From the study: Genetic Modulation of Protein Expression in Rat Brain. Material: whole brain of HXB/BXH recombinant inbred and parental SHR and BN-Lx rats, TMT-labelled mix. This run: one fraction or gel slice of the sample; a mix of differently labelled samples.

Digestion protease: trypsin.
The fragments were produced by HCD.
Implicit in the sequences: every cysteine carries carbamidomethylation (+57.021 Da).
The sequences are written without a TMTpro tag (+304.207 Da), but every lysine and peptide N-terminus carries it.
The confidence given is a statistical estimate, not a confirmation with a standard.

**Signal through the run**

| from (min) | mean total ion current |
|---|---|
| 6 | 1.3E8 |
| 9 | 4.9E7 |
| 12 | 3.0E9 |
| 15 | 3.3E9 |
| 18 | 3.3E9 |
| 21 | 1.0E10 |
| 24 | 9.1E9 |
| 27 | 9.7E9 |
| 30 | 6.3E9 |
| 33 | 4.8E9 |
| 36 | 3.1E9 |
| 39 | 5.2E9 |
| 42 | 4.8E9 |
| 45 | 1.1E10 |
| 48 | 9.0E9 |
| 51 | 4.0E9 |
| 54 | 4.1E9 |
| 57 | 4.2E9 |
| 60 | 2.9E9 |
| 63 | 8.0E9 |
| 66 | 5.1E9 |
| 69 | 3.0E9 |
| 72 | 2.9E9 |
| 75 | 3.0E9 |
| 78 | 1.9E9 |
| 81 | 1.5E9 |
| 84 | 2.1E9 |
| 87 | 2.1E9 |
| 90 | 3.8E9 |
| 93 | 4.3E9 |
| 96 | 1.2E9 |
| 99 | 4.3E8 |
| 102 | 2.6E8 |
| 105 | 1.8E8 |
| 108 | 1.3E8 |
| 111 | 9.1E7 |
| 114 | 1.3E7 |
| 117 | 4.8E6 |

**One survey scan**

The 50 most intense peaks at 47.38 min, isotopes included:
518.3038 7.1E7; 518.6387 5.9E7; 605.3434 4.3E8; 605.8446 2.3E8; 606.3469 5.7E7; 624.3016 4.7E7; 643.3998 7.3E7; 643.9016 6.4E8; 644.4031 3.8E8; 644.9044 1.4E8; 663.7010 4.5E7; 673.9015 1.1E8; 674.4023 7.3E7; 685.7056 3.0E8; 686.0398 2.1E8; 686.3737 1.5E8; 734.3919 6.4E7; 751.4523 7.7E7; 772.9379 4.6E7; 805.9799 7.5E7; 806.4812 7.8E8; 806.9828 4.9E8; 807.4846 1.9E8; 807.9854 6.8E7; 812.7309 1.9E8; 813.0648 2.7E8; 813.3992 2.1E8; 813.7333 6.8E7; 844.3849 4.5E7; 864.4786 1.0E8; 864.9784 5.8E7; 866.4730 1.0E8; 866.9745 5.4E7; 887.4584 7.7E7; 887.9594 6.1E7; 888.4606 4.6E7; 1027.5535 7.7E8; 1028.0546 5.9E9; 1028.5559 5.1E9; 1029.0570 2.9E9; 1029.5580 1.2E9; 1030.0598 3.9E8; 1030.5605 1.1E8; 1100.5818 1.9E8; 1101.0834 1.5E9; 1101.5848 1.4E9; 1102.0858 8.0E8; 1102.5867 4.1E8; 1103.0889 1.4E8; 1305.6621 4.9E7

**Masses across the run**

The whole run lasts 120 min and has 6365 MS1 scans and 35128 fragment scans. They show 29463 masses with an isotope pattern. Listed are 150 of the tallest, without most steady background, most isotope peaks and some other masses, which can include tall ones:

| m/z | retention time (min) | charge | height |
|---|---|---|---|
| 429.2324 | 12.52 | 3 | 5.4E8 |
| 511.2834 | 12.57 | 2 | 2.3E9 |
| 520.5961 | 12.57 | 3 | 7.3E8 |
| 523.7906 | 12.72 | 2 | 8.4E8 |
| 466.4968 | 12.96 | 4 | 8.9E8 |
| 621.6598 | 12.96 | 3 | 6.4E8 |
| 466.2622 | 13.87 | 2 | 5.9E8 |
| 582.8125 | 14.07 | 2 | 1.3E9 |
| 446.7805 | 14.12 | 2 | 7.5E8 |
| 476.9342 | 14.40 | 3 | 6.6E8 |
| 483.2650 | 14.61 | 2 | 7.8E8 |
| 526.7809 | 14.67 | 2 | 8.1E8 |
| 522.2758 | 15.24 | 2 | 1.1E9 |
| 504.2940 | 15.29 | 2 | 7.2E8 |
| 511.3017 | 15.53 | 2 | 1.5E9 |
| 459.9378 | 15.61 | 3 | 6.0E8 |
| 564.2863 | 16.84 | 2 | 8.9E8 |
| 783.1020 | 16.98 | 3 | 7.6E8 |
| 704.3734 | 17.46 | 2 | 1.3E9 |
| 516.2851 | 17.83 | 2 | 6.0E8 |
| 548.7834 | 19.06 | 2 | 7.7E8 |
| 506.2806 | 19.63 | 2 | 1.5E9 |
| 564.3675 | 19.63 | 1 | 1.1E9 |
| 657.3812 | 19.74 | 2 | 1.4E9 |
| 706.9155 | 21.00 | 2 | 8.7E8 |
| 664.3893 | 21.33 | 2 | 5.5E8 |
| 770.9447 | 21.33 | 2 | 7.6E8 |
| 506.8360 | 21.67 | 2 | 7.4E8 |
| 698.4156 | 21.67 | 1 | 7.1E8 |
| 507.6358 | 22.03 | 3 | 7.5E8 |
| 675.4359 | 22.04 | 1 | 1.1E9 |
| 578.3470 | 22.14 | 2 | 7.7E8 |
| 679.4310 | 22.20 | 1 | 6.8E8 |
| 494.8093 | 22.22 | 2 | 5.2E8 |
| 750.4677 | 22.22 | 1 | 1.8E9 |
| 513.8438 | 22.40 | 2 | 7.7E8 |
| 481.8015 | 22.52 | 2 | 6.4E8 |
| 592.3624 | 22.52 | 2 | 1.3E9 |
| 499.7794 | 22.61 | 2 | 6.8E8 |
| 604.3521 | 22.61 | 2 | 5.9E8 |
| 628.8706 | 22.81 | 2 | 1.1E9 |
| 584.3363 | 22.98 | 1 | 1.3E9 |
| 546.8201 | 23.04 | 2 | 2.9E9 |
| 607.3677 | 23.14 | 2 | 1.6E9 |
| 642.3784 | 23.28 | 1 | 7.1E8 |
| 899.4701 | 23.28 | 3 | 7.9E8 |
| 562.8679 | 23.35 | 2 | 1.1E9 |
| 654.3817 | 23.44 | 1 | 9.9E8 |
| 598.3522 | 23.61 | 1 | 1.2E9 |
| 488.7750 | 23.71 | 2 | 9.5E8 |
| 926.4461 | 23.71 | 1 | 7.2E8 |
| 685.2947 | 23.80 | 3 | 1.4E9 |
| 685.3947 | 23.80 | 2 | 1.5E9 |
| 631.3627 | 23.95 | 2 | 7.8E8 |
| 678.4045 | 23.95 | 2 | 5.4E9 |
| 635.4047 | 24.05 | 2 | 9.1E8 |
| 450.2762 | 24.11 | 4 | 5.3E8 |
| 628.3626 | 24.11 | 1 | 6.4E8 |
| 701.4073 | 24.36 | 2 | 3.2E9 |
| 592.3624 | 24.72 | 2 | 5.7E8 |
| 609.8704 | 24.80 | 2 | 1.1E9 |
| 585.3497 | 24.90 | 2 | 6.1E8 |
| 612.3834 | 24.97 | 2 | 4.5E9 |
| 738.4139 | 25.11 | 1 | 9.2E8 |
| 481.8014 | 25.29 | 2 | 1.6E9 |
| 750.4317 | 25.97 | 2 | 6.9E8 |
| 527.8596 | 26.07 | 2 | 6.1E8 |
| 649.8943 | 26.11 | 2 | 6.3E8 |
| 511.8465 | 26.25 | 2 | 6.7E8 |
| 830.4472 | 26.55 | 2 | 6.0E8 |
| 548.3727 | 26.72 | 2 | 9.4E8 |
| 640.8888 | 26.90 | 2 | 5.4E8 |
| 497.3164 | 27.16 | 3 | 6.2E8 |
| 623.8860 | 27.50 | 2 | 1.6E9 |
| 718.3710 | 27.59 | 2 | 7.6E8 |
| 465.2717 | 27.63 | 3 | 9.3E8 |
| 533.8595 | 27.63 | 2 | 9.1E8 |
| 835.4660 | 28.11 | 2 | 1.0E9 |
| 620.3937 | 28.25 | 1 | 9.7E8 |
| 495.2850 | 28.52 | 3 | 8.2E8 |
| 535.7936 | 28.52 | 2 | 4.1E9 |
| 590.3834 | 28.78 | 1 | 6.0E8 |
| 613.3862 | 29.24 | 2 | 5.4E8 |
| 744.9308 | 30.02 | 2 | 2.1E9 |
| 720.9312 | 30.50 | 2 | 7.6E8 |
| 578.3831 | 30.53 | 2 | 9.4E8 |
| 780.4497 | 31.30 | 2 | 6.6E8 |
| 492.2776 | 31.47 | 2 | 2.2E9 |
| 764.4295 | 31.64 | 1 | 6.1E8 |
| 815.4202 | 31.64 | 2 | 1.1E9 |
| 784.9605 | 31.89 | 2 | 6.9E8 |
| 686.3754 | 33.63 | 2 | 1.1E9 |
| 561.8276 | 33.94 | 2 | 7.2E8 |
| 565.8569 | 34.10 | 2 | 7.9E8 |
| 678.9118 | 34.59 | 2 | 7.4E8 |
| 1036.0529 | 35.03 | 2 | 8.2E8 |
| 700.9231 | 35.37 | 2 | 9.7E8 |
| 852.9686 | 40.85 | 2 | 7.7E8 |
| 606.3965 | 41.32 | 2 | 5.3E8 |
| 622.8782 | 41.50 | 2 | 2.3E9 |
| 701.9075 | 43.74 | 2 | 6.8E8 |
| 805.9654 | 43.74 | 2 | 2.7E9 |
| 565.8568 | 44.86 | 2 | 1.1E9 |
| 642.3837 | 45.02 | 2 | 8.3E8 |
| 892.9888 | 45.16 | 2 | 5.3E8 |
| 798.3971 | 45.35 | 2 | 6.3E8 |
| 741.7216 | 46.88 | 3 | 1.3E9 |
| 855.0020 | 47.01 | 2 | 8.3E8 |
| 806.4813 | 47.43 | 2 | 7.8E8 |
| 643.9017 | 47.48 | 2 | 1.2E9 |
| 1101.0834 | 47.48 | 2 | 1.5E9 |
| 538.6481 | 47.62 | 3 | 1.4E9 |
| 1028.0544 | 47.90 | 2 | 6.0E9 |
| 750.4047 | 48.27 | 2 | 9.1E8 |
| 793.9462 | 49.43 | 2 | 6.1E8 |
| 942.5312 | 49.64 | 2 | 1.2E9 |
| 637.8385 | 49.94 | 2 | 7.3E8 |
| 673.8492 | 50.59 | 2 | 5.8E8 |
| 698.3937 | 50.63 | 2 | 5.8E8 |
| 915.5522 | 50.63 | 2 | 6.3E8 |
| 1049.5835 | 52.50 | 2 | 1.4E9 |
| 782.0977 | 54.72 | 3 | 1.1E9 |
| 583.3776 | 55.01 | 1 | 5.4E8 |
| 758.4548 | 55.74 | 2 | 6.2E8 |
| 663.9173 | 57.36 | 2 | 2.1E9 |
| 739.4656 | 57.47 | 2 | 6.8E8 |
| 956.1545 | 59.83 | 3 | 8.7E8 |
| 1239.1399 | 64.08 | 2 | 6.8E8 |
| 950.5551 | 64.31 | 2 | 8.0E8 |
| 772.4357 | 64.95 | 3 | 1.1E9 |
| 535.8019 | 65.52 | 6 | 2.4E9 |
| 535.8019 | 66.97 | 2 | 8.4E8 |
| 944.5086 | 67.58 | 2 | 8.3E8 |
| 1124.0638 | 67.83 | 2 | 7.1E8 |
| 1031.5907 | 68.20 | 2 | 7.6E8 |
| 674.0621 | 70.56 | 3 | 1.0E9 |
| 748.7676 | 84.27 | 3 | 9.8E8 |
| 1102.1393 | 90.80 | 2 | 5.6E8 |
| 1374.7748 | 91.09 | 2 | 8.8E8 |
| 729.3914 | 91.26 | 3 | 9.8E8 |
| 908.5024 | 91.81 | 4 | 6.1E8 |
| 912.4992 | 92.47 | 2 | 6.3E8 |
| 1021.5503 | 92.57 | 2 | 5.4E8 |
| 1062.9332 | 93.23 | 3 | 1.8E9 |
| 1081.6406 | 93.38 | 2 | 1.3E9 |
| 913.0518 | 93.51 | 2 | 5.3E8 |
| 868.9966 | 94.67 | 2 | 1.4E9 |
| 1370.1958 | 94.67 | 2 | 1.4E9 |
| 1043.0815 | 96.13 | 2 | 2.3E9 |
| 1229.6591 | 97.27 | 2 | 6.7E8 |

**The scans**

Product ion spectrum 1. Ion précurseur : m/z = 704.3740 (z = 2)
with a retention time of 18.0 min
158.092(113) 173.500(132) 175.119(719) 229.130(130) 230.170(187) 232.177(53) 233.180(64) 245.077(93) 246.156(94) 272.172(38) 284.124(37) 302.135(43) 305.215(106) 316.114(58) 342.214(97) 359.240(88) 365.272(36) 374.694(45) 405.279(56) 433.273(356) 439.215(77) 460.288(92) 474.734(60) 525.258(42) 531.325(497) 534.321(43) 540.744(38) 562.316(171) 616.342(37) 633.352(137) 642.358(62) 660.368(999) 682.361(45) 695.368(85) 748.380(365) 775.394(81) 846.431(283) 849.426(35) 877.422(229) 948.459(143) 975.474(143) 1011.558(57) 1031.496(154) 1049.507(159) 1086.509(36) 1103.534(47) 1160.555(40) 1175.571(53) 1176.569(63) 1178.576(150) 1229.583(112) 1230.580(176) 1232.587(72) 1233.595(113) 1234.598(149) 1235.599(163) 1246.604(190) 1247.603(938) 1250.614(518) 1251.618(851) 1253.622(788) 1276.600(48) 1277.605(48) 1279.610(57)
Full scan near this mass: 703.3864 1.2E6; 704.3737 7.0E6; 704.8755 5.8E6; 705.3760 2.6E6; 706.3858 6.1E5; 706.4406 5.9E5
Interpretation: QEADEATLAR
Confidence in the match: very high
Protein: Glial fibrillary acidic protein (Gfap, P47819)
Annotated peaks: 175.119 y1 +R; 246.156 y2 +A; 359.240 y3 +L; 460.288 y4 +T; 531.325 y5 +A; 660.368 y6 +E; 775.394 y7 +D; 846.431 y8 +A; 975.474 y9 +E; 433.273 b1 +Q; 562.316 b2 +E; 633.352 b3 +A; 748.380 b4 +D; 877.422 b5 +E; 948.459 b6 +A; 1049.507 b7 +T; 158.092 y1-NH3; 229.130 y2-NH3; 342.214 y3-NH3; 642.358 y6-H2O; 1031.496 b7-H2O; 405.279 a1; 534.321 a2; 849.426 a5; 695.368 parent-H2O^2+; 245.077 int(DE); 284.124 int(EAT-H2O); 302.135 int(EAT); 316.114 int(EAD); 305.215 intact tag

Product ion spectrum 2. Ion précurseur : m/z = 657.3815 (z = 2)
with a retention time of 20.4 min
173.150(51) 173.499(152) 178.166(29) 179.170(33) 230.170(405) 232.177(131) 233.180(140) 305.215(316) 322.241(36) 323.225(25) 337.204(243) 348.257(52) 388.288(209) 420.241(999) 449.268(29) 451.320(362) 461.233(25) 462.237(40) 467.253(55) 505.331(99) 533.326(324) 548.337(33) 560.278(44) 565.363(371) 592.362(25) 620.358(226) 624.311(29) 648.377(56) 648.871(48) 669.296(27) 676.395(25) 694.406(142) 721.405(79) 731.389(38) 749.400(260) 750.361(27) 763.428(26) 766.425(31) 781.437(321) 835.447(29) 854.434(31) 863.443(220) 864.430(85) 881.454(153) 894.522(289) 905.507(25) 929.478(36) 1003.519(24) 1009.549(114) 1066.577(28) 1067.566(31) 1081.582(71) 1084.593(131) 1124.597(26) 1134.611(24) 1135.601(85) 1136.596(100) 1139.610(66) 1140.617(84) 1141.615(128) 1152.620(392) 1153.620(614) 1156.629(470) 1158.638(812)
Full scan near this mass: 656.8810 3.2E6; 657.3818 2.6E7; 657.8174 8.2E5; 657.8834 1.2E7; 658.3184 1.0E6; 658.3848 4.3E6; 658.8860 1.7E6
Interpretation: DLSDAGK
Confidence in the match: moderate
Protein: IQ motif and Sec7 domain ArfGEF 2 (Iqsec2, A0A8I6GKX8), if the peptide is right
Annotated peaks: 451.320 y1 +K; 694.406 y4 +DAG; 781.437 y5 +S; 894.522 y6 +L; 420.241 b1 +D; 533.326 b2 +L; 620.358 b3 +S; 863.443 b6 +DAG; 676.395 y4-H2O; 763.428 y5-H2O; 505.331 a2; 592.362 a3; 835.447 a6; 648.377 parent-H2O^2+; 648.871 parent-NH3^2+; 305.215 intact tag

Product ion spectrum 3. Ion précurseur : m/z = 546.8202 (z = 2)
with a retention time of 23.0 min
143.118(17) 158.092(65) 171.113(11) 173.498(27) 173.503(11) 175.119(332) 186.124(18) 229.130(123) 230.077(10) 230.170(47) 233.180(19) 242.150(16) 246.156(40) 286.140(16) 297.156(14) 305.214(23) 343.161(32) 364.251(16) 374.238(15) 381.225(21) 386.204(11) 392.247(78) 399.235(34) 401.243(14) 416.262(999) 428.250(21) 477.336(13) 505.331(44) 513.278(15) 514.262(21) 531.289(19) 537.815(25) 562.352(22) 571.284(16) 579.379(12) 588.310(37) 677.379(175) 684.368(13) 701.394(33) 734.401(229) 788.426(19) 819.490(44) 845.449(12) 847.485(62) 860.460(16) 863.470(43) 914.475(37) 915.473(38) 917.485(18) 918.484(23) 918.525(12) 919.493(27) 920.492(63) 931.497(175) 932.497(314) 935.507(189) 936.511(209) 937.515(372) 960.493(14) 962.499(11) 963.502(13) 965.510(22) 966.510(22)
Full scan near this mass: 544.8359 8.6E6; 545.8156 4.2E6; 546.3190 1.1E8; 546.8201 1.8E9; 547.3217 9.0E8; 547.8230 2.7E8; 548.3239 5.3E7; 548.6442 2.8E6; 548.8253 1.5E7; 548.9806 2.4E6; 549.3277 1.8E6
Interpretation: SIGDLGAR
Confidence in the match: high
Other possibilities: SIGDGLAR - very low
Protein: Methylthioribose-1-phosphate isomerase (Mri1, Q5HZE4)
Annotated peaks, taking the likeliest candidate: 175.119 y1 +R; 246.156 y2 +A; 416.262 y4 +LG; 531.289 y5 +D; 588.310 y6 +G; 701.394 y7 +I; 392.247 b1 +S; 505.331 b2 +I; 562.352 b3 +G; 677.379 b4 +D; 847.485 b6 +LG; 918.525 b7 +A; 158.092 y1-NH3; 229.130 y2-NH3; 399.235 y4-NH3; 513.278 y5-H2O; 514.262 y5-NH3; 571.284 y6-NH3; 684.368 y7-NH3; 364.251 a1; 477.336 a2; 819.490 a6; 537.815 parent-H2O^2+; 143.118 int(IG-CO); 171.113 int(IG); 242.150 int(LGA); 286.140 int(IGD); 343.161 int(GDLG); 305.214 intact tag

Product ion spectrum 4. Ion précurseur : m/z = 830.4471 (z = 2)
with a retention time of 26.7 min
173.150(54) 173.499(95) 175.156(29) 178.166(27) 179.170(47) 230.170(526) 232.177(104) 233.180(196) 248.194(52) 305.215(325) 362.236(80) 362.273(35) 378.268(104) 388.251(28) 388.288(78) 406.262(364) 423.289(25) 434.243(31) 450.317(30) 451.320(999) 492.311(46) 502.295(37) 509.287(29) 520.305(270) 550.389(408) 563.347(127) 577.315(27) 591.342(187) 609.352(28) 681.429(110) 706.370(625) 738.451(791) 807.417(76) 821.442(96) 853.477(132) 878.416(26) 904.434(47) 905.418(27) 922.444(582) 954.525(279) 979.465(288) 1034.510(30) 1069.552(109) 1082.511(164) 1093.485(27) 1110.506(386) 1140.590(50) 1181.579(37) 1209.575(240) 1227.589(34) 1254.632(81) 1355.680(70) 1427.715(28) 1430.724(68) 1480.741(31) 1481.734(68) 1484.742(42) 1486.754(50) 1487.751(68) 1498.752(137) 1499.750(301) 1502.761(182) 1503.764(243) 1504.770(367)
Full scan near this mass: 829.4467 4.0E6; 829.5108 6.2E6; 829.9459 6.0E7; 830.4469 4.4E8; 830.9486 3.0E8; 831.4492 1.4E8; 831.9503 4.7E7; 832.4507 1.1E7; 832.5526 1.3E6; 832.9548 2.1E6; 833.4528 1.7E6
Interpretation: TNADTDGMVK
Confidence in the match: very high
Protein: Dihydrolipoyl dehydrogenase, mitochondrial (Dld, Q6P6R2)
Annotated peaks: 451.320 y1 +K; 550.389 y2 +V; 681.429 y3 +M; 738.451 y4 +G; 853.477 y5 +D; 954.525 y6 +T; 1069.552 y7 +D; 1140.590 y8 +A; 1254.632 y9 +N; 406.262 b1 +T; 520.305 b2 +N; 591.342 b3 +A; 706.370 b4 +D; 807.417 b5 +T; 922.444 b6 +D; 979.465 b7 +G; 1110.506 b8 +M; 1209.575 b9 +V; 502.295 b2-H2O; 904.434 b6-H2O; 905.418 b6-NH3; 1093.485 b8-NH3; 378.268 a1; 492.311 a2; 563.347 a3; 1082.511 a8; 1181.579 a9; 821.442 parent-H2O^2+; 305.215 intact tag

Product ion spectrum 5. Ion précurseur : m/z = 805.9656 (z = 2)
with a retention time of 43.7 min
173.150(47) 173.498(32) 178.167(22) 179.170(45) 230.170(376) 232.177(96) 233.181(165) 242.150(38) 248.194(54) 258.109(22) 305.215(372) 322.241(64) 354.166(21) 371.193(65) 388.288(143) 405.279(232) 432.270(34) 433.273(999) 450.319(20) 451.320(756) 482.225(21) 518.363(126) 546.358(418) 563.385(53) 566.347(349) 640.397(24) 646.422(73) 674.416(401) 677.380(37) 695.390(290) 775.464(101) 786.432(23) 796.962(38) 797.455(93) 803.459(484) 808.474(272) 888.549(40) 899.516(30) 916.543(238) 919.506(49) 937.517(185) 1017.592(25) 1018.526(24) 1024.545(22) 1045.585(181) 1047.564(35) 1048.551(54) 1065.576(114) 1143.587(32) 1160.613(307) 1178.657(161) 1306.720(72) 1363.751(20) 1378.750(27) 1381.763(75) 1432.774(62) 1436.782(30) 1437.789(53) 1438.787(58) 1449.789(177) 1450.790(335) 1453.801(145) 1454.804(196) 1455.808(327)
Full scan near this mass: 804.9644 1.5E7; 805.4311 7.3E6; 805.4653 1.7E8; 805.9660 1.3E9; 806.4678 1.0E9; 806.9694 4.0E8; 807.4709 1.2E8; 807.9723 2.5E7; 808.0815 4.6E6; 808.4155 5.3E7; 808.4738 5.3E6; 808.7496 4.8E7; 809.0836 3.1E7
Interpretation: QLQELEDK
Confidence in the match: very high
Protein: Neurofilament light polypeptide (Nefl, P19527)
Annotated peaks: 451.320 y1 +K; 566.347 y2 +D; 695.390 y3 +E; 808.474 y4 +L; 937.517 y5 +E; 1065.576 y6 +Q; 1178.657 y7 +L; 433.273 b1 +Q; 546.358 b2 +L; 674.416 b3 +Q; 803.459 b4 +E; 916.543 b5 +L; 1045.585 b6 +E; 1160.613 b7 +D; 677.380 y3-H2O; 919.506 y5-H2O; 1047.564 y6-H2O; 1048.551 y6-NH3; 786.432 b4-NH3; 899.516 b5-NH3; 1143.587 b7-NH3; 405.279 a1; 518.363 a2; 646.422 a3; 775.464 a4; 888.549 a5; 1017.592 a6; 796.962 parent-H2O^2+; 797.455 parent-NH3^2+; 242.150 int(LQ); 258.109 int(QE); 371.193 int(LQE); 305.215 intact tag

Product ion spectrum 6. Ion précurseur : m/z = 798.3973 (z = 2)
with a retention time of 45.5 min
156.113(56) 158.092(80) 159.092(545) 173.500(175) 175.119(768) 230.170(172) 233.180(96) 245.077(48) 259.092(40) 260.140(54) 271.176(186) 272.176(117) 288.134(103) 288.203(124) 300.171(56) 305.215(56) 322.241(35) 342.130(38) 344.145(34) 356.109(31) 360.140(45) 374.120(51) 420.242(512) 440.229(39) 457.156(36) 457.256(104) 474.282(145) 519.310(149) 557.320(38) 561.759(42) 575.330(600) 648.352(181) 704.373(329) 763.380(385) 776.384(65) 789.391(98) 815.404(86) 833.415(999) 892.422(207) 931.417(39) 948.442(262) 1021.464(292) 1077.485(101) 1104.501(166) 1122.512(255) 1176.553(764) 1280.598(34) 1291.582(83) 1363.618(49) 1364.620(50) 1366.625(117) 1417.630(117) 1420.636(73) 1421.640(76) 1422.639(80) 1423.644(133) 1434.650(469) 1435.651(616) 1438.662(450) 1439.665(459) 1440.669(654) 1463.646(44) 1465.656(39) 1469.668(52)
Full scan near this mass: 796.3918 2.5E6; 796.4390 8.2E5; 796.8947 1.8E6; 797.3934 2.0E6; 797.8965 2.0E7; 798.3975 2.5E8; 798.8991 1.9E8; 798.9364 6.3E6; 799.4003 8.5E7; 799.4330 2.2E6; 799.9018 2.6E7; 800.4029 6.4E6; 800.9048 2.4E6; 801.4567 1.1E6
Interpretation: DVEDEETWIR
Confidence in the match: very high
Protein: Spectrin alpha chain, non-erythrocytic 1 (Sptan1, P16086)
Annotated peaks: 175.119 y1 +R; 288.203 y2 +I; 474.282 y3 +W; 575.330 y4 +T; 704.373 y5 +E; 833.415 y6 +E; 948.442 y7 +D; 1077.485 y8 +E; 1176.553 y9 +V; 420.242 b1 +D; 519.310 b2 +V; 648.352 b3 +E; 763.380 b4 +D; 892.422 b5 +E; 1021.464 b6 +E; 1122.512 b7 +T; 158.092 y1-NH3; 271.176 y2-NH3; 457.256 y3-NH3; 557.320 y4-H2O; 815.404 y6-H2O; 931.417 y7-NH3; 1104.501 b7-H2O; 789.391 parent-H2O^2+; 245.077 int(ED); 259.092 int(EE); 260.140 int(TW-CO); 272.176 int(WI-CO); 288.134 int(TW); 300.171 int(WI); 342.130 int(EET-H2O); 344.145 int(VED); 356.109 int(EDE-H2O); 360.140 int(EET); 374.120 int(EDE); 159.092 imm. W; 305.215 intact tag

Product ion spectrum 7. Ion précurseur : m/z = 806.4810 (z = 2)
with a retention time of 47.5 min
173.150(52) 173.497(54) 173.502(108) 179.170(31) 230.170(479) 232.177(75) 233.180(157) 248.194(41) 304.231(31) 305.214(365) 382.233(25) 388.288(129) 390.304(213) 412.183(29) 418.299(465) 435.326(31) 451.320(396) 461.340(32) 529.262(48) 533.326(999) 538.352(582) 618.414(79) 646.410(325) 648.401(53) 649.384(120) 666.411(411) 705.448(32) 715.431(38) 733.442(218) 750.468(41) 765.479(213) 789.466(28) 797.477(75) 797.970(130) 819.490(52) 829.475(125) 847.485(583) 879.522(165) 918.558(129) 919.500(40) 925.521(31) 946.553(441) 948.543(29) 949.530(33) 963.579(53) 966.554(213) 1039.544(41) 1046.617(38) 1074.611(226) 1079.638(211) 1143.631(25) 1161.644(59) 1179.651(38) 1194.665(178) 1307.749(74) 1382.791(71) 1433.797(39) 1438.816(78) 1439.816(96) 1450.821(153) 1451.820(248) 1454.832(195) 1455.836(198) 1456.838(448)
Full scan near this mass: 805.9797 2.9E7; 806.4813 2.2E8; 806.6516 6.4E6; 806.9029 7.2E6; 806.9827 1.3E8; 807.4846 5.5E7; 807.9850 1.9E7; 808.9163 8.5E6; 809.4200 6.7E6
Interpretation: LDLSNVQSK
Confidence in the match: very high
Protein: Microtubule-associated protein tau (Mapt, P19332)
Annotated peaks: 451.320 y1 +K; 538.352 y2 +S; 666.411 y3 +Q; 765.479 y4 +V; 879.522 y5 +N; 966.554 y6 +S; 1079.638 y7 +L; 1194.665 y8 +D; 418.299 b1 +L; 533.326 b2 +D; 646.410 b3 +L; 733.442 b4 +S; 847.485 b5 +N; 946.553 b6 +V; 1074.611 b7 +Q; 1161.644 b8 +S; 648.401 y3-H2O; 649.384 y3-NH3; 948.543 y6-H2O; 949.530 y6-NH3; 715.431 b4-H2O; 829.475 b5-H2O; 1143.631 b8-H2O; 390.304 a1; 618.414 a3; 705.448 a4; 819.490 a5; 918.558 a6; 1046.617 a7; 797.477 parent-H2O^2+; 797.970 parent-NH3^2+; 305.214 intact tag

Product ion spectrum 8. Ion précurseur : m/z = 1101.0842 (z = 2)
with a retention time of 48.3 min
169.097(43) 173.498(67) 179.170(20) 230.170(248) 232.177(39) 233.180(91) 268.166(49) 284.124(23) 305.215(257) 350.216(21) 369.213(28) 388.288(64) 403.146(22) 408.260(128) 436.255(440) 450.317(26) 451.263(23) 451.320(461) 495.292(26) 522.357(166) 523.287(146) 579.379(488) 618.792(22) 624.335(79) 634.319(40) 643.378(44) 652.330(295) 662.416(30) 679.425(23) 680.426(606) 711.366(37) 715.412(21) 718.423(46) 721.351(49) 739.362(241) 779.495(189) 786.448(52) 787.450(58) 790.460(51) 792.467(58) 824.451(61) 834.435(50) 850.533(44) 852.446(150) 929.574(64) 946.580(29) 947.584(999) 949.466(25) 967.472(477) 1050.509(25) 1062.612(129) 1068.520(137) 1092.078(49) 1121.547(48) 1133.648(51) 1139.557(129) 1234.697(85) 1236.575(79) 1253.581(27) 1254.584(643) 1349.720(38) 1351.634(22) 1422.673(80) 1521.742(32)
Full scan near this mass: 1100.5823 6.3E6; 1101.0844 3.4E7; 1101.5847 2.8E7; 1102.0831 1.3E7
Interpretation: MSESLDTADPAVTGAK
Confidence in the match: very high
Protein: Ras-related protein Rab-3A (Rab3a, P63012)
Annotated peaks: 451.320 y1 +K; 522.357 y2 +A; 579.379 y3 +G; 680.426 y4 +T; 779.495 y5 +V; 850.533 y6 +A; 947.584 y7 +P; 1062.612 y8 +D; 1133.648 y9 +A; 1234.697 y10 +T; 1349.720 y11 +D; 436.255 b1 +M; 523.287 b2 +S; 652.330 b3 +E; 739.362 b4 +S; 852.446 b5 +L; 967.472 b6 +D; 1068.520 b7 +T; 1139.557 b8 +A; 1254.584 b9 +D; 1351.634 b10 +P; 1422.673 b11 +A; 1521.742 b12 +V; 662.416 y4-H2O; 929.574 y7-H2O; 634.319 b3-H2O; 721.351 b4-H2O; 834.435 b5-H2O; 949.466 b6-H2O; 1050.509 b7-H2O; 1121.547 b8-H2O; 1236.575 b9-H2O; 408.260 a1; 495.292 a2; 624.335 a3; 711.366 a4; 824.451 a5; 1092.078 parent-H2O^2+; 169.097 int(PA); 268.166 int(PAV); 284.124 int(ADP); 369.213 int(PAVT); 403.146 int(DTAD); 305.215 intact tag

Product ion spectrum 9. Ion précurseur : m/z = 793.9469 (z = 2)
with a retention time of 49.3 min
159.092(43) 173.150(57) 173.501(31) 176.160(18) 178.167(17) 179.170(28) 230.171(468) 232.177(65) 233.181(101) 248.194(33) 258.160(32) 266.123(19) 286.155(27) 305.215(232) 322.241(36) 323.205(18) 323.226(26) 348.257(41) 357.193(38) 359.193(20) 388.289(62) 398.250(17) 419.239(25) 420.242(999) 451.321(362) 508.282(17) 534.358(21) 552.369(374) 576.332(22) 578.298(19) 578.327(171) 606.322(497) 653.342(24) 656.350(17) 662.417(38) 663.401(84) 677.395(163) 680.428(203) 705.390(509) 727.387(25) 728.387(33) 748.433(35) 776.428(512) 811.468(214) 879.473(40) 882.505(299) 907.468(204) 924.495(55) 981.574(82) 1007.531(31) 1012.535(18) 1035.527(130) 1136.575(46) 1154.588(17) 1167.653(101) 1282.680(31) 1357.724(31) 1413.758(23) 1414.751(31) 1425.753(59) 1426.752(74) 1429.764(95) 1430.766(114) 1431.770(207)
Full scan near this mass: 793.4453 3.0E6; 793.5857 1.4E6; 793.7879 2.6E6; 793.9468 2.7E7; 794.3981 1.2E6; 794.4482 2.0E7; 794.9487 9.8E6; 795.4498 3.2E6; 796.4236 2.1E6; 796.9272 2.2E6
Interpretation: DWVAMQTK
Confidence in the match: very high
Protein: Cytochrome c oxidase subunit 4 isoform 1, mitochondrial (Cox4i1, P10888)
Annotated peaks: 451.321 y1 +K; 552.369 y2 +T; 680.428 y3 +Q; 811.468 y4 +M; 882.505 y5 +A; 981.574 y6 +V; 1167.653 y7 +W; 420.242 b1 +D; 606.322 b2 +W; 705.390 b3 +V; 776.428 b4 +A; 907.468 b5 +M; 1035.527 b6 +Q; 1136.575 b7 +T; 534.358 y2-H2O; 662.417 y3-H2O; 663.401 y3-NH3; 578.327 a2; 677.395 a3; 748.433 a4; 879.473 a5; 1007.531 a6; 258.160 int(WV-CO); 286.155 int(WV); 357.193 int(WVA); 159.092 imm. W; 305.215 intact tag

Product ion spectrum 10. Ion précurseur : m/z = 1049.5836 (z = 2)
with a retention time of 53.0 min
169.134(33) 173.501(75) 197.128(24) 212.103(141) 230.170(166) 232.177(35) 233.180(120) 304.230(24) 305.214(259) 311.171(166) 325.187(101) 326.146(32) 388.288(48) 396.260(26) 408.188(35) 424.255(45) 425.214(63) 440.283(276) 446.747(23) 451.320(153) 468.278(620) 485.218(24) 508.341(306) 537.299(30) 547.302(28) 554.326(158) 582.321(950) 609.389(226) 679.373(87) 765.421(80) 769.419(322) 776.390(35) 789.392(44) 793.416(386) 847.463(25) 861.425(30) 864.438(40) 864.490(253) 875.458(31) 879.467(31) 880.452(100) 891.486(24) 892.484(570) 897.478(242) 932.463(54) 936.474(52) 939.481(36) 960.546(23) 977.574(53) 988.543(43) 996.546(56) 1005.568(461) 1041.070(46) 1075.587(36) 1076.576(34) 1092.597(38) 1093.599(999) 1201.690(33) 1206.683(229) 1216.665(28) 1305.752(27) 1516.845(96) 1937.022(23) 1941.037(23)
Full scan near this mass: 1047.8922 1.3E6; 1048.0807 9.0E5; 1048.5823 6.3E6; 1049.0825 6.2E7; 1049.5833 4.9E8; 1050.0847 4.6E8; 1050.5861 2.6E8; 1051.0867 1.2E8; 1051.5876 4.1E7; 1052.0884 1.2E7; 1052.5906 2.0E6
Interpretation: YNPNVLPVQCTGK
Confidence in the match: very high
Protein: Sodium/potassium-transporting ATPase subunit beta-1 (Atp1b1, P07340)
Annotated peaks: 451.320 y1 +K; 508.341 y2 +G; 609.389 y3 +T; 769.419 y4 +C; 897.478 y5 +Q; 996.546 y6 +V; 1093.599 y7 +P; 547.302 y7^2+; 1206.683 y8 +L; 1305.752 y9 +V; 1516.845 y11 +PN; 468.278 b1 +Y; 582.321 b2 +N; 679.373 b3 +P; 793.416 b4 +N; 892.484 b5 +V; 1005.568 b6 +L; 1201.690 b8 +PV; 879.467 y5-H2O; 880.452 y5-NH3; 1075.587 y7-H2O; 1076.576 y7-NH3; 776.390 b4-NH3; 875.458 b5-NH3; 988.543 b6-NH3; 440.283 a1; 554.326 a2; 765.421 a4; 864.490 a5; 977.574 a6; 1041.070 parent-NH3^2+; 169.134 int(PV-CO); 197.128 int(PV); 212.103 int(NP); 311.171 int(PNV); 325.187 int(PVQ); 326.146 int(NPN); 424.255 int(PNVL); 425.214 int(NPNV); 485.218 int(PVQC); 305.214 intact tag

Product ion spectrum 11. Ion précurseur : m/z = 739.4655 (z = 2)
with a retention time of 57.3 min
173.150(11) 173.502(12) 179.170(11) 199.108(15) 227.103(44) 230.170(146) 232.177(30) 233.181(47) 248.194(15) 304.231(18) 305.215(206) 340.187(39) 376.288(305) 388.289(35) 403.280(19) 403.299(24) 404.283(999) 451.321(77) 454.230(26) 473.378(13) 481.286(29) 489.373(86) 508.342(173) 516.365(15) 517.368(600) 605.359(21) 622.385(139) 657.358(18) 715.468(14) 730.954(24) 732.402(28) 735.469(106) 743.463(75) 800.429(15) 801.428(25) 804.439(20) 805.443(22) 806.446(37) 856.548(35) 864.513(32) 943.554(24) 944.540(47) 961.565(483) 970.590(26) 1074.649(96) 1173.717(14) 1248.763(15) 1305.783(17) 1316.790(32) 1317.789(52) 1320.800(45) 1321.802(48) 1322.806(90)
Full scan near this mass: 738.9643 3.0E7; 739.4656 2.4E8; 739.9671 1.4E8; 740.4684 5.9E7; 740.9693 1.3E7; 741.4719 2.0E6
Interpretation: VIPELNGK
Confidence in the match: very high
Protein: Glyceraldehyde-3-phosphate dehydrogenase (Gapdh, P04797) (or a close relative)
Annotated peaks: 451.321 y1 +K; 508.342 y2 +G; 622.385 y3 +N; 735.469 y4 +L; 864.513 y5 +E; 961.565 y6 +P; 481.286 y6^2+; 1074.649 y7 +I; 404.283 b1 +V; 517.368 b2 +I; 743.463 b4 +PE; 856.548 b5 +L; 970.590 b6 +N; 605.359 y3-NH3; 943.554 y6-H2O; 944.540 y6-NH3; 376.288 a1; 489.373 a2; 715.468 a4; 730.954 parent-NH3^2+; 199.108 int(PE-CO); 227.103 int(PE); 340.187 int(IPE); 454.230 int(PELN); 305.215 intact tag

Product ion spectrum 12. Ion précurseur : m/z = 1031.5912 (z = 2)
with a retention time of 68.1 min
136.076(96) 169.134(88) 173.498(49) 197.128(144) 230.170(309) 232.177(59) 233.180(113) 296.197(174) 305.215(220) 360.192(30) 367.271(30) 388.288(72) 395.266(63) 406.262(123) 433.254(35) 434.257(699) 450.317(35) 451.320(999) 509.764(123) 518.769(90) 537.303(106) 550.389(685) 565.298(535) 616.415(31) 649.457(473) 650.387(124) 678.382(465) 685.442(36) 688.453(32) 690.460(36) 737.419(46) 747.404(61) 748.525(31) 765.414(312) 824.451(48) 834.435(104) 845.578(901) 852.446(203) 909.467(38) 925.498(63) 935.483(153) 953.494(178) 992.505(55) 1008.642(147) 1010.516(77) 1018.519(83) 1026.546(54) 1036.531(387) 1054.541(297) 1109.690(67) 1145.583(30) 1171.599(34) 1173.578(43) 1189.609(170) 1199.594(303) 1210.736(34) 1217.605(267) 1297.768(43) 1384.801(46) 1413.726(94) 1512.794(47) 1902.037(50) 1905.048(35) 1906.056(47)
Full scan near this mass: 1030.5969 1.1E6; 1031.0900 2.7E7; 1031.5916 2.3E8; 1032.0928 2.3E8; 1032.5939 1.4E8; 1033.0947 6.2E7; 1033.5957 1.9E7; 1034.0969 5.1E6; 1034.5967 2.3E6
Interpretation: EMLSSTTYPVVVK
Confidence in the match: very high
Protein: Synapsin-1 (Syn1, P09951)
Annotated peaks: 451.320 y1 +K; 550.389 y2 +V; 649.457 y3 +V; 748.525 y4 +V; 845.578 y5 +P; 1008.642 y6 +Y; 1109.690 y7 +T; 1210.736 y8 +T; 1297.768 y9 +S; 1384.801 y10 +S; 434.257 b1 +E; 565.298 b2 +M; 678.382 b3 +L; 765.414 b4 +S; 852.446 b5 +S; 953.494 b6 +T; 1054.541 b7 +T; 1217.605 b8 +Y; 1413.726 b10 +PV; 1512.794 b11 +V; 747.404 b4-H2O; 834.435 b5-H2O; 935.483 b6-H2O; 1036.531 b7-H2O; 1199.594 b8-H2O; 406.262 a1; 537.303 a2; 650.387 a3; 737.419 a4; 824.451 a5; 925.498 a6; 1026.546 a7; 1189.609 a8; 169.134 int(PV-CO); 197.128 int(PV); 296.197 int(PVV); 360.192 int(YPV); 395.266 int(PVVV); 136.076 imm. Y; 305.215 intact tag

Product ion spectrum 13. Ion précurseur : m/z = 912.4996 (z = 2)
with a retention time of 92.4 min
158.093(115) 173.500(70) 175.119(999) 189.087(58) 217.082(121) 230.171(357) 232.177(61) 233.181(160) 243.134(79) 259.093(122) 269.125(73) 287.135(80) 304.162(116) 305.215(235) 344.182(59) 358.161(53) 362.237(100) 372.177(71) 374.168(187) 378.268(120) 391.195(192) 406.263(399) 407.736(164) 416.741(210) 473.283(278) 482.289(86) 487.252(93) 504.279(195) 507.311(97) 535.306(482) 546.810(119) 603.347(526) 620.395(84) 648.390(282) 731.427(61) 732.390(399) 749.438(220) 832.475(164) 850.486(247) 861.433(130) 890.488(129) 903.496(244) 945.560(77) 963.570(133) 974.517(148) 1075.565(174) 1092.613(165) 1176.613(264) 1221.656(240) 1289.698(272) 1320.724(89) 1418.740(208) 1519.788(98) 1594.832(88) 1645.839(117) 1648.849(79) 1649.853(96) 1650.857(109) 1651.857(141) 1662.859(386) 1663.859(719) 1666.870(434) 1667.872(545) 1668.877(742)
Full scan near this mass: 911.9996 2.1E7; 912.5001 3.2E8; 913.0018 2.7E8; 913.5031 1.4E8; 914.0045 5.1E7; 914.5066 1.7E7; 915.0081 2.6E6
Interpretation: TELTTLEEVLSER
Confidence in the match: very high
Protein: Protein tweety homolog 1 (Ttyh1, P0C5X8)
Annotated peaks: 175.119 y1 +R; 304.162 y2 +E; 391.195 y3 +S; 504.279 y4 +L; 603.347 y5 +V; 732.390 y6 +E; 861.433 y7 +E; 974.517 y8 +L; 1075.565 y9 +T; 1176.613 y10 +T; 1289.698 y11 +L; 1418.740 y12 +E; 406.263 b1 +T; 535.306 b2 +E; 648.390 b3 +L; 749.438 b4 +T; 850.486 b5 +T; 963.570 b6 +L; 1092.613 b7 +E; 1221.656 b8 +E; 1320.724 b9 +V; 158.093 y1-NH3; 287.135 y2-NH3; 374.168 y3-NH3; 487.252 y4-NH3; 731.427 b4-H2O; 832.475 b5-H2O; 945.560 b6-H2O; 378.268 a1; 507.311 a2; 620.395 a3; 903.496 parent-H2O^2+; 189.087 int(SE-CO); 217.082 int(SE); 243.134 int(EL); 259.093 int(EE); 344.182 int(ELT); 358.161 int(EEV); 372.177 int(LEE); 305.215 intact tag

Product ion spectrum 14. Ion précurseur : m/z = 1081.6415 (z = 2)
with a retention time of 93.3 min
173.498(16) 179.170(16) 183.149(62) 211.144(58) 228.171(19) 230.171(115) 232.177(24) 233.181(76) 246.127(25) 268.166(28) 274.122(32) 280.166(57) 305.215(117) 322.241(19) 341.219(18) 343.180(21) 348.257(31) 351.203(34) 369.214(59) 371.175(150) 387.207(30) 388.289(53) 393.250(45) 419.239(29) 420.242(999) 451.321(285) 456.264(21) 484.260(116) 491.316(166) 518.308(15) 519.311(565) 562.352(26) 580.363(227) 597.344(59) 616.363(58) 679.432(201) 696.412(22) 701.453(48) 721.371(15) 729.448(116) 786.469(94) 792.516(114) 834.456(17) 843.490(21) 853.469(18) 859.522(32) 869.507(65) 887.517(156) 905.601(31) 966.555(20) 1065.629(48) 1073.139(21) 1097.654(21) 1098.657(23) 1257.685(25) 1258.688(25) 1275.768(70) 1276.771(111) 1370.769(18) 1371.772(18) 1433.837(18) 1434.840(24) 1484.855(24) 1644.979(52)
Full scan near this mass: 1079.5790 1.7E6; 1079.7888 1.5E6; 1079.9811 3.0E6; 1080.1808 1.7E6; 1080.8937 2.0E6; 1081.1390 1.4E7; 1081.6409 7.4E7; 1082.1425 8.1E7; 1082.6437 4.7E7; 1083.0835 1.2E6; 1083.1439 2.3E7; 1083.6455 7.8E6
Interpretation: DVPLGTPLCIIVEK
Confidence in the match: very high
Protein: Dihydrolipoyllysine-residue acetyltransferase component of pyruvate dehydrogenase complex, mitochondrial (Dlat, P08461)
Annotated peaks: 451.321 y1 +K; 580.363 y2 +E; 679.432 y3 +V; 792.516 y4 +I; 905.601 y5 +I; 1065.629 y6 +C; 1275.768 y8 +PL; 1433.837 y10 +GT; 420.242 b1 +D; 519.311 b2 +V; 616.363 b3 +P; 729.448 b4 +L; 786.469 b5 +G; 887.517 b6 +T; 1097.654 b8 +PL; 1257.685 b9 +C; 1370.769 b10 +I; 562.352 y2-H2O; 869.507 b6-H2O; 966.555 b7-H2O; 491.316 a2; 701.453 a4; 859.522 a6; 1073.139 parent-NH3^2+; 183.149 int(PL-CO); 211.144 int(PL); 246.127 int(LC-CO); 268.166 int(PLG); 274.122 int(LC); 369.214 int(PLGT); 371.175 int(PLC); 387.207 int(LCI); 484.260 int(PLCI); 597.344 int(PLCII); 696.412 int(PLCIIV); 305.215 intact tag; 1098.657 b8 isotope; 1258.688 b9 isotope; 1371.772 b10 isotope; 1434.840 y10 isotope

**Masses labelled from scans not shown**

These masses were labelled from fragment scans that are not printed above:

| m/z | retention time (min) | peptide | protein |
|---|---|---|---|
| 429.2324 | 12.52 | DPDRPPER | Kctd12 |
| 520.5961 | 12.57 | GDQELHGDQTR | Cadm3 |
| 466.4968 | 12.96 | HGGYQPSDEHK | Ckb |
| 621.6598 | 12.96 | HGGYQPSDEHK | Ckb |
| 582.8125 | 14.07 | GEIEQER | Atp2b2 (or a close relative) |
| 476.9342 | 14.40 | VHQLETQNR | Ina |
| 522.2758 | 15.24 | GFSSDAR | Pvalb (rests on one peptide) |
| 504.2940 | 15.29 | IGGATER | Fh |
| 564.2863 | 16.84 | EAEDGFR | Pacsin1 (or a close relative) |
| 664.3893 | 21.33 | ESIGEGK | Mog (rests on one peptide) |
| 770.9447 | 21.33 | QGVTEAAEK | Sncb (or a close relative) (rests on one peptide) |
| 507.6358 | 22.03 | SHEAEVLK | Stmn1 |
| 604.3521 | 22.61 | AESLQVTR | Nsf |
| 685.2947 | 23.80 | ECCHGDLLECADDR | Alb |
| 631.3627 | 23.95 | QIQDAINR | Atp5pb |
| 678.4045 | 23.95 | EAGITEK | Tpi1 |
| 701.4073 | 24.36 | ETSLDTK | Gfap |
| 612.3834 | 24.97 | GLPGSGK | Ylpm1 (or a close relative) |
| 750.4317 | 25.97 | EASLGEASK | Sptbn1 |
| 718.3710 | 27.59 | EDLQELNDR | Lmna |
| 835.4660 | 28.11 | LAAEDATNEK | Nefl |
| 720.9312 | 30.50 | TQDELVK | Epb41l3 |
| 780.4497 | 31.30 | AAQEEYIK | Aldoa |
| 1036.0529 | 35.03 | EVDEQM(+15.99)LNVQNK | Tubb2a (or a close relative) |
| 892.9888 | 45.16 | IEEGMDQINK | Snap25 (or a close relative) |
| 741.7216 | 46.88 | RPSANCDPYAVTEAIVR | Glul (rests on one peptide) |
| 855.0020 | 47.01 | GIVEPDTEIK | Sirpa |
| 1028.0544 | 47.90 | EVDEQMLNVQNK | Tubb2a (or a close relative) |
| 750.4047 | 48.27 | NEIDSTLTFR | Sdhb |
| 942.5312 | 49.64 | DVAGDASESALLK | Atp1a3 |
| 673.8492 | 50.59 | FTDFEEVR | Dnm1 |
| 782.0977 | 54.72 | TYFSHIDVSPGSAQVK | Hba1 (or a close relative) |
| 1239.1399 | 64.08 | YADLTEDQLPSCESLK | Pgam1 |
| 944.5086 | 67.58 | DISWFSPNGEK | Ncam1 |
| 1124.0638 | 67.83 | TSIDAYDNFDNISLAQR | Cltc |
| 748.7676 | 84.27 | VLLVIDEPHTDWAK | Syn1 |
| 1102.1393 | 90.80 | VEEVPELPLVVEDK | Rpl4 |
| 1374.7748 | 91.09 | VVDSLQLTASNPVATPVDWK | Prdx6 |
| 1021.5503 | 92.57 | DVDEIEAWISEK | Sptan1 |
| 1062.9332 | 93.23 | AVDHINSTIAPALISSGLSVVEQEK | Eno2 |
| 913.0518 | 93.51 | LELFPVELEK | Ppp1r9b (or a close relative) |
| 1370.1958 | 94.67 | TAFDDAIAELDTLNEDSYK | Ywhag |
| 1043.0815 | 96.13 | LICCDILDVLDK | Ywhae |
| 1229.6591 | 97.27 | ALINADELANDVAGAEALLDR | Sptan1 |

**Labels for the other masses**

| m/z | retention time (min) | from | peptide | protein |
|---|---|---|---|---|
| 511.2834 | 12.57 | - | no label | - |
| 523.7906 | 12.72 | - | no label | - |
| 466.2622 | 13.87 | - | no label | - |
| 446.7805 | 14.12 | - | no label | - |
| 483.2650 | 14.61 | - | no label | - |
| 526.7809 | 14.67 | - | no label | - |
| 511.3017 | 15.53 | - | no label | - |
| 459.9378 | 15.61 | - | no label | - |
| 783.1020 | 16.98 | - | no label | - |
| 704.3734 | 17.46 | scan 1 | QEADEATLAR | Gfap |
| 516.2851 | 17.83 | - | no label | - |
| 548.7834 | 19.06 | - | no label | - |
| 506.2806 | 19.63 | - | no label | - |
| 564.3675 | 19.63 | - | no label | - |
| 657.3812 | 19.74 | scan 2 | DLSDAGK (uncertain) | Iqsec2, if the peptide is right |
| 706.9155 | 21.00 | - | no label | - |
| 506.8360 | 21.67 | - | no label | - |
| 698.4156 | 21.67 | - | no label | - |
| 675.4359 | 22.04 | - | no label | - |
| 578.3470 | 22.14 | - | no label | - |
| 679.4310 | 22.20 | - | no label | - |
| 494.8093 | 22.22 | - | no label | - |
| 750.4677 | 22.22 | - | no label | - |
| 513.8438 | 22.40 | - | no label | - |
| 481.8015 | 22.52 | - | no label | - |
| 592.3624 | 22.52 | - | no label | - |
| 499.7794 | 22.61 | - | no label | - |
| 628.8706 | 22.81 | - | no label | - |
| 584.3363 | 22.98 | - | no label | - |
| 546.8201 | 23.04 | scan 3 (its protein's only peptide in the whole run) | SIGDLGAR | Mri1 (rests on one peptide) |
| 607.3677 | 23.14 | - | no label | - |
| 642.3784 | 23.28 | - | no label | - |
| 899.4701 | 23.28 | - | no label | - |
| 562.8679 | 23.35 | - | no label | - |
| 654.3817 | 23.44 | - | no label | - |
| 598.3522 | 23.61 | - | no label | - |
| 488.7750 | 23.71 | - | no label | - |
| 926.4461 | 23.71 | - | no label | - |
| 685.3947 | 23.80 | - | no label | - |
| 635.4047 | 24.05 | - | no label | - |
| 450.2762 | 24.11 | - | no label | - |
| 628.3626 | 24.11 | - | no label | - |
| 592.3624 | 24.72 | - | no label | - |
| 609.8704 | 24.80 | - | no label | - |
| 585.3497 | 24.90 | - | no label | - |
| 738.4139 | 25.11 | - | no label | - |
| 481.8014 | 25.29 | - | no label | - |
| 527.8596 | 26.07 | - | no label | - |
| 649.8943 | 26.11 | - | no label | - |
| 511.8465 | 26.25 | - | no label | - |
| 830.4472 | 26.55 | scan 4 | TNADTDGMVK | Dld |
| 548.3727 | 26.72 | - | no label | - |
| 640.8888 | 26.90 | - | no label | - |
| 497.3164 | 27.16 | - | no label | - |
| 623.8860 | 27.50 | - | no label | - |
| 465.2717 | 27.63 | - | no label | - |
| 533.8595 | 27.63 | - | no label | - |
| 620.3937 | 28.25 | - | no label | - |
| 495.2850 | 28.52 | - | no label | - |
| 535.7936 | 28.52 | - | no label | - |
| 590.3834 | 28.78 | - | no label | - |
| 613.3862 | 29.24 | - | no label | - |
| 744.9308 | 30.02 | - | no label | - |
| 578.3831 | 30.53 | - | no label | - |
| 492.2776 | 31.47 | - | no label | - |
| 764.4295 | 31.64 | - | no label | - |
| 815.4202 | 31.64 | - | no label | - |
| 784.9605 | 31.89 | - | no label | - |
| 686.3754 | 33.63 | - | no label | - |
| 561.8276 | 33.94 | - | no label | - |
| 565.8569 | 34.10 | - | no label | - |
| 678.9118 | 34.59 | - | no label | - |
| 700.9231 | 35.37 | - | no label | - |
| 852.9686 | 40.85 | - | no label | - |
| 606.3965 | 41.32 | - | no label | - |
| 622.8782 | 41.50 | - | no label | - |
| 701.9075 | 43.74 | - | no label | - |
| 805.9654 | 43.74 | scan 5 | QLQELEDK | Nefl |
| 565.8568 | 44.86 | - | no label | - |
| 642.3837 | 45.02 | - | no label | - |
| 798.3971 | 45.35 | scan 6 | DVEDEETWIR | Sptan1 |
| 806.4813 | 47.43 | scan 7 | LDLSNVQSK | Mapt |
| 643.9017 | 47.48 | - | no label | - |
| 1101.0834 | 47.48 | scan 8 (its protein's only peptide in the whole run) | MSESLDTADPAVTGAK | Rab3a (rests on one peptide) |
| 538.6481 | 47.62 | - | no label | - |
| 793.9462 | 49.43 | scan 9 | DWVAMQTK | Cox4i1 |
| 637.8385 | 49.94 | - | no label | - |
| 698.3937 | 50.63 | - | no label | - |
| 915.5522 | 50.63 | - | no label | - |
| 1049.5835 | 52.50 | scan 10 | YNPNVLPVQCTGK | Atp1b1 |
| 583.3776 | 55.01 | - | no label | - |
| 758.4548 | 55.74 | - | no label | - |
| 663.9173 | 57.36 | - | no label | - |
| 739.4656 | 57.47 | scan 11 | VIPELNGK | Gapdh (or a close relative) |
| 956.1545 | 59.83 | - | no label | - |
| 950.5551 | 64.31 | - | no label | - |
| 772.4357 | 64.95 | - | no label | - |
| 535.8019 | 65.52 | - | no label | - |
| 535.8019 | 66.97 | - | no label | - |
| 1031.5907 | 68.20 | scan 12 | EMLSSTTYPVVVK | Syn1 |
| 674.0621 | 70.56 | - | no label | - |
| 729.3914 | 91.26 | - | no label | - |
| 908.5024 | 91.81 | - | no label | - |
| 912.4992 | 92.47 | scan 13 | TELTTLEEVLSER | Ttyh1 |
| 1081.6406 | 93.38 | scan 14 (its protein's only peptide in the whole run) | DVPLGTPLCIIVEK | Dlat (rests on one peptide) |
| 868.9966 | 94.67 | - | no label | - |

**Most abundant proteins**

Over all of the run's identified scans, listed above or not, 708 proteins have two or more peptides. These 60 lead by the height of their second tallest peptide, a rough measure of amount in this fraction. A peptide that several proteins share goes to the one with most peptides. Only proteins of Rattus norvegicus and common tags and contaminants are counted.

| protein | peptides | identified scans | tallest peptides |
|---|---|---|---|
| Glial fibrillary acidic protein (Gfap, P47819) | 8 | 46 | 3.2E9 1.3E9 3.8E8 |
| Neurofilament light polypeptide (Nefl, P19527) | 4 | 20 | 2.7E9 1.0E9 5.2E6 |
| Synapsin-1 (Syn1, P09951) | 5 | 148 | 9.8E8 7.6E8 4.4E8 |
| Clathrin heavy chain 1 (Cltc, P11442) | 14 | 163 | 8.2E8 7.1E8 3.8E8 |
| Glyceraldehyde-3-phosphate dehydrogenase (Gapdh, P04797) | 4 | 85 | 1.1E9 6.8E8 4.7E7 |
| Spectrin alpha chain, non-erythrocytic 1 (Sptan1, P16086) | 11 | 87 | 6.7E8 6.3E8 5.4E8 |
| Gamma-enolase (Eno2, P07323) | 5 | 75 | 1.8E9 4.4E8 1.5E7 |
| Vesicle-fusing ATPase (Nsf, Q9QUL6) | 6 | 18 | 5.9E8 4.4E8 5.2E7 |
| Spectrin beta chain (Sptbn1, A6JQC5) | 19 | 63 | 6.9E8 4.2E8 3.6E8 |
| Erythrocyte membrane protein band 4.1-like 3 (Epb41l3, A6KF70) | 5 | 24 | 7.6E8 3.7E8 7.6E7 |
| Pyruvate dehydrogenase E1 component subunit beta, mitochondrial (Pdhb, P49432) | 2 | 92 | 5.5E8 3.2E8 |
| Synaptosomal-associated protein 25 (Snap25, P60881) | 9 | 47 | 5.3E8 3.2E8 4.3E7 |
| Tubulin beta-2A chain (Tubb2a, P85108) (or a close relative) | 6 | 140 | 6.0E9 3.0E8 1.3E8 |
| 14-3-3 protein epsilon (Ywhae, P62260) | 5 | 37 | 2.3E9 2.8E8 9.2E7 |
| Actin, cytoplasmic 2 (Actg1, P63259) (or a close relative) | 7 | 122 | 3.1E9 2.6E8 3.0E7 |
| Hemoglobin subunit alpha-1/2 (Hba1, P01946) | 4 | 55 | 1.1E9 2.4E8 4.8E6 |
| Cytoplasmic dynein 1 heavy chain 1 (Dync1h1, P38650) | 10 | 21 | 2.5E8 2.3E8 2.0E8 |
| Microtubule-associated protein 1A (Map1a, P34926) | 4 | 12 | 2.7E8 2.3E8 1.6E8 |
| Microtubule-associated protein 6 (Map6, Q63560) | 2 | 11 | 3.2E8 2.3E8 |
| Phosphoglycerate mutase 1 (Pgam1, P25113) | 2 | 10 | 6.8E8 2.2E8 |
| Plectin (Plec, P30427) | 15 | 29 | 2.7E8 2.0E8 1.3E8 |
| LIM and SH3 domain protein 1 (Lasp1, Q99MZ8) | 2 | 9 | 4.1E8 2.0E8 |
| Alpha-actinin-1 (Actn1, Q9Z1P2) | 5 | 23 | 1.9E8 1.9E8 1.1E8 |
| Sodium/potassium-transporting ATPase subunit alpha-1 (Atp1a1, P06685) | 4 | 51 | 3.5E8 1.7E8 8.6E6 |
| Spectrin beta chain, non-erythrocytic 2 (Sptbn2, Q9QWN8) | 8 | 16 | 2.0E8 1.7E8 9.4E7 |
| Poly(rC) binding protein 1 (Pcbp1, A0A8I6AH91) | 4 | 15 | 3.2E8 1.7E8 1.4E8 |
| Neurofilament medium polypeptide (Nefm, P12839) | 4 | 11 | 2.3E8 1.7E8 5.1E7 |
| Phosphoribosyl pyrophosphate synthase-associated protein 2 (Prpsap2, O08618) | 3 | 5 | 1.8E8 1.7E8 2.6E6 |
| Glycogen phosphorylase, brain form (Pygb, P53534) | 7 | 16 | 2.0E8 1.6E8 8.5E7 |
| Protein disulfide-isomerase A3 (Pdia3, P11598) | 3 | 14 | 2.3E8 1.5E8 2.3E7 |
| Potassium channel tetramerization domain containing 12 (Kctd12, A0A8I5Y7I2) | 2 | 5 | 5.4E8 1.5E8 |
| Microtubule-associated protein 2 (Map2, P15146) | 14 | 56 | 2.3E8 1.4E8 2.9E7 |
| Myosin-10 (Myh10, Q9JLT0) | 5 | 16 | 1.6E8 1.4E8 7.3E7 |
| Neural cell adhesion molecule 1 (Ncam1, P13596) | 3 | 32 | 8.3E8 1.3E8 1.1E8 |
| Dynamin-1-like protein (Dnm1l, O35303) | 7 | 19 | 1.8E8 1.3E8 1.2E8 |
| Calmodulin-1 (Calm1, P0DP29) | 5 | 11 | 4.0E8 1.3E8 5.9E7 |
| Neurabin-2 (Ppp1r9b, O35274) | 3 | 7 | 5.3E8 1.3E8 2.6E7 |
| Fumarate hydratase, mitochondrial (Fh, P14408) | 2 | 5 | 7.2E8 1.3E8 |
| Microtubule-associated protein tau (Mapt, P19332) | 6 | 19 | 7.8E8 1.2E8 5.0E7 |
| Stress-induced-phosphoprotein 1 (Stip1, O35814) | 3 | 9 | 1.3E8 1.2E8 0 |
| Microtubule-associated protein 1B (Map1b, P15205) | 5 | 16 | 2.6E8 1.1E8 4.5E7 |
| Protein piccolo (Pclo, Q9JKS6) | 6 | 11 | 1.3E8 1.1E8 1.3E7 |
| Annexin A6 (Anxa6, P48037) | 4 | 8 | 1.5E8 1.1E8 6.9E7 |
| Neurofilament heavy polypeptide (Nefh, P16884) | 5 | 20 | 3.4E8 1.0E8 8.9E7 |
| A-kinase anchor protein 12 (Akap12, Q5QD51) | 5 | 12 | 1.4E8 1.0E8 5.6E7 |
| Cadherin-13 (Cdh13, F1M7X3) | 3 | 11 | 2.5E8 1.0E8 6.3E6 |
| Protein kinase C and casein kinase substrate in neurons protein 1 (Pacsin1, Q9Z0W5) | 4 | 10 | 8.9E8 1.0E8 1.6E7 |
| Contactin-1 (Cntn1, Q63198) | 6 | 13 | 9.5E7 9.2E7 8.1E7 |
| Myosin-10 (Myh11, A0A8I6A8G7) | 9 | 19 | 9.0E7 8.9E7 6.0E7 |
| Programmed cell death 6-interacting protein (Pdcd6ip, Q9QZA2) | 4 | 9 | 1.8E8 8.6E7 6.7E7 |
| Unconventional myosin-Va (Myo5a, A0A8I5ZJ51) | 7 | 18 | 2.1E8 8.4E7 4.1E7 |
| Adenylate kinase isoenzyme 1 (Ak1, P39069) | 3 | 10 | 4.7E8 8.3E7 5.4E6 |
| Syntaxin-binding protein 1 (Stxbp1, P61765) | 7 | 26 | 2.2E8 8.2E7 4.0E7 |
| Target of myb1 like 2 membrane trafficking protein (Tom1l2, A0A8I5ZP70) | 3 | 24 | 1.2E8 8.2E7 1.5E6 |
| Heat shock protein HSP 90-alpha (Hsp90aa1, P82995) (or a close relative) | 2 | 35 | 3.4E9 8.1E7 |
| Microtubule-associated protein 1 light chain 3 alpha (Map1lc3a, Q6XVN8) | 2 | 12 | 3.4E8 8.0E7 |
| Syntaxin-1B (Stx1b, P61265) | 3 | 30 | 1.2E9 7.9E7 4.2E6 |
| Synaptojanin-1 (Synj1, Q62910) | 2 | 6 | 1.0E8 7.8E7 |
| Alpha-soluble NSF attachment protein (Napa, P54921) | 2 | 12 | 1.1E8 7.6E7 |
| Amine oxidase [flavin-containing] A (Maoa, P21396) | 4 | 9 | 2.3E8 7.3E7 4.7E7 |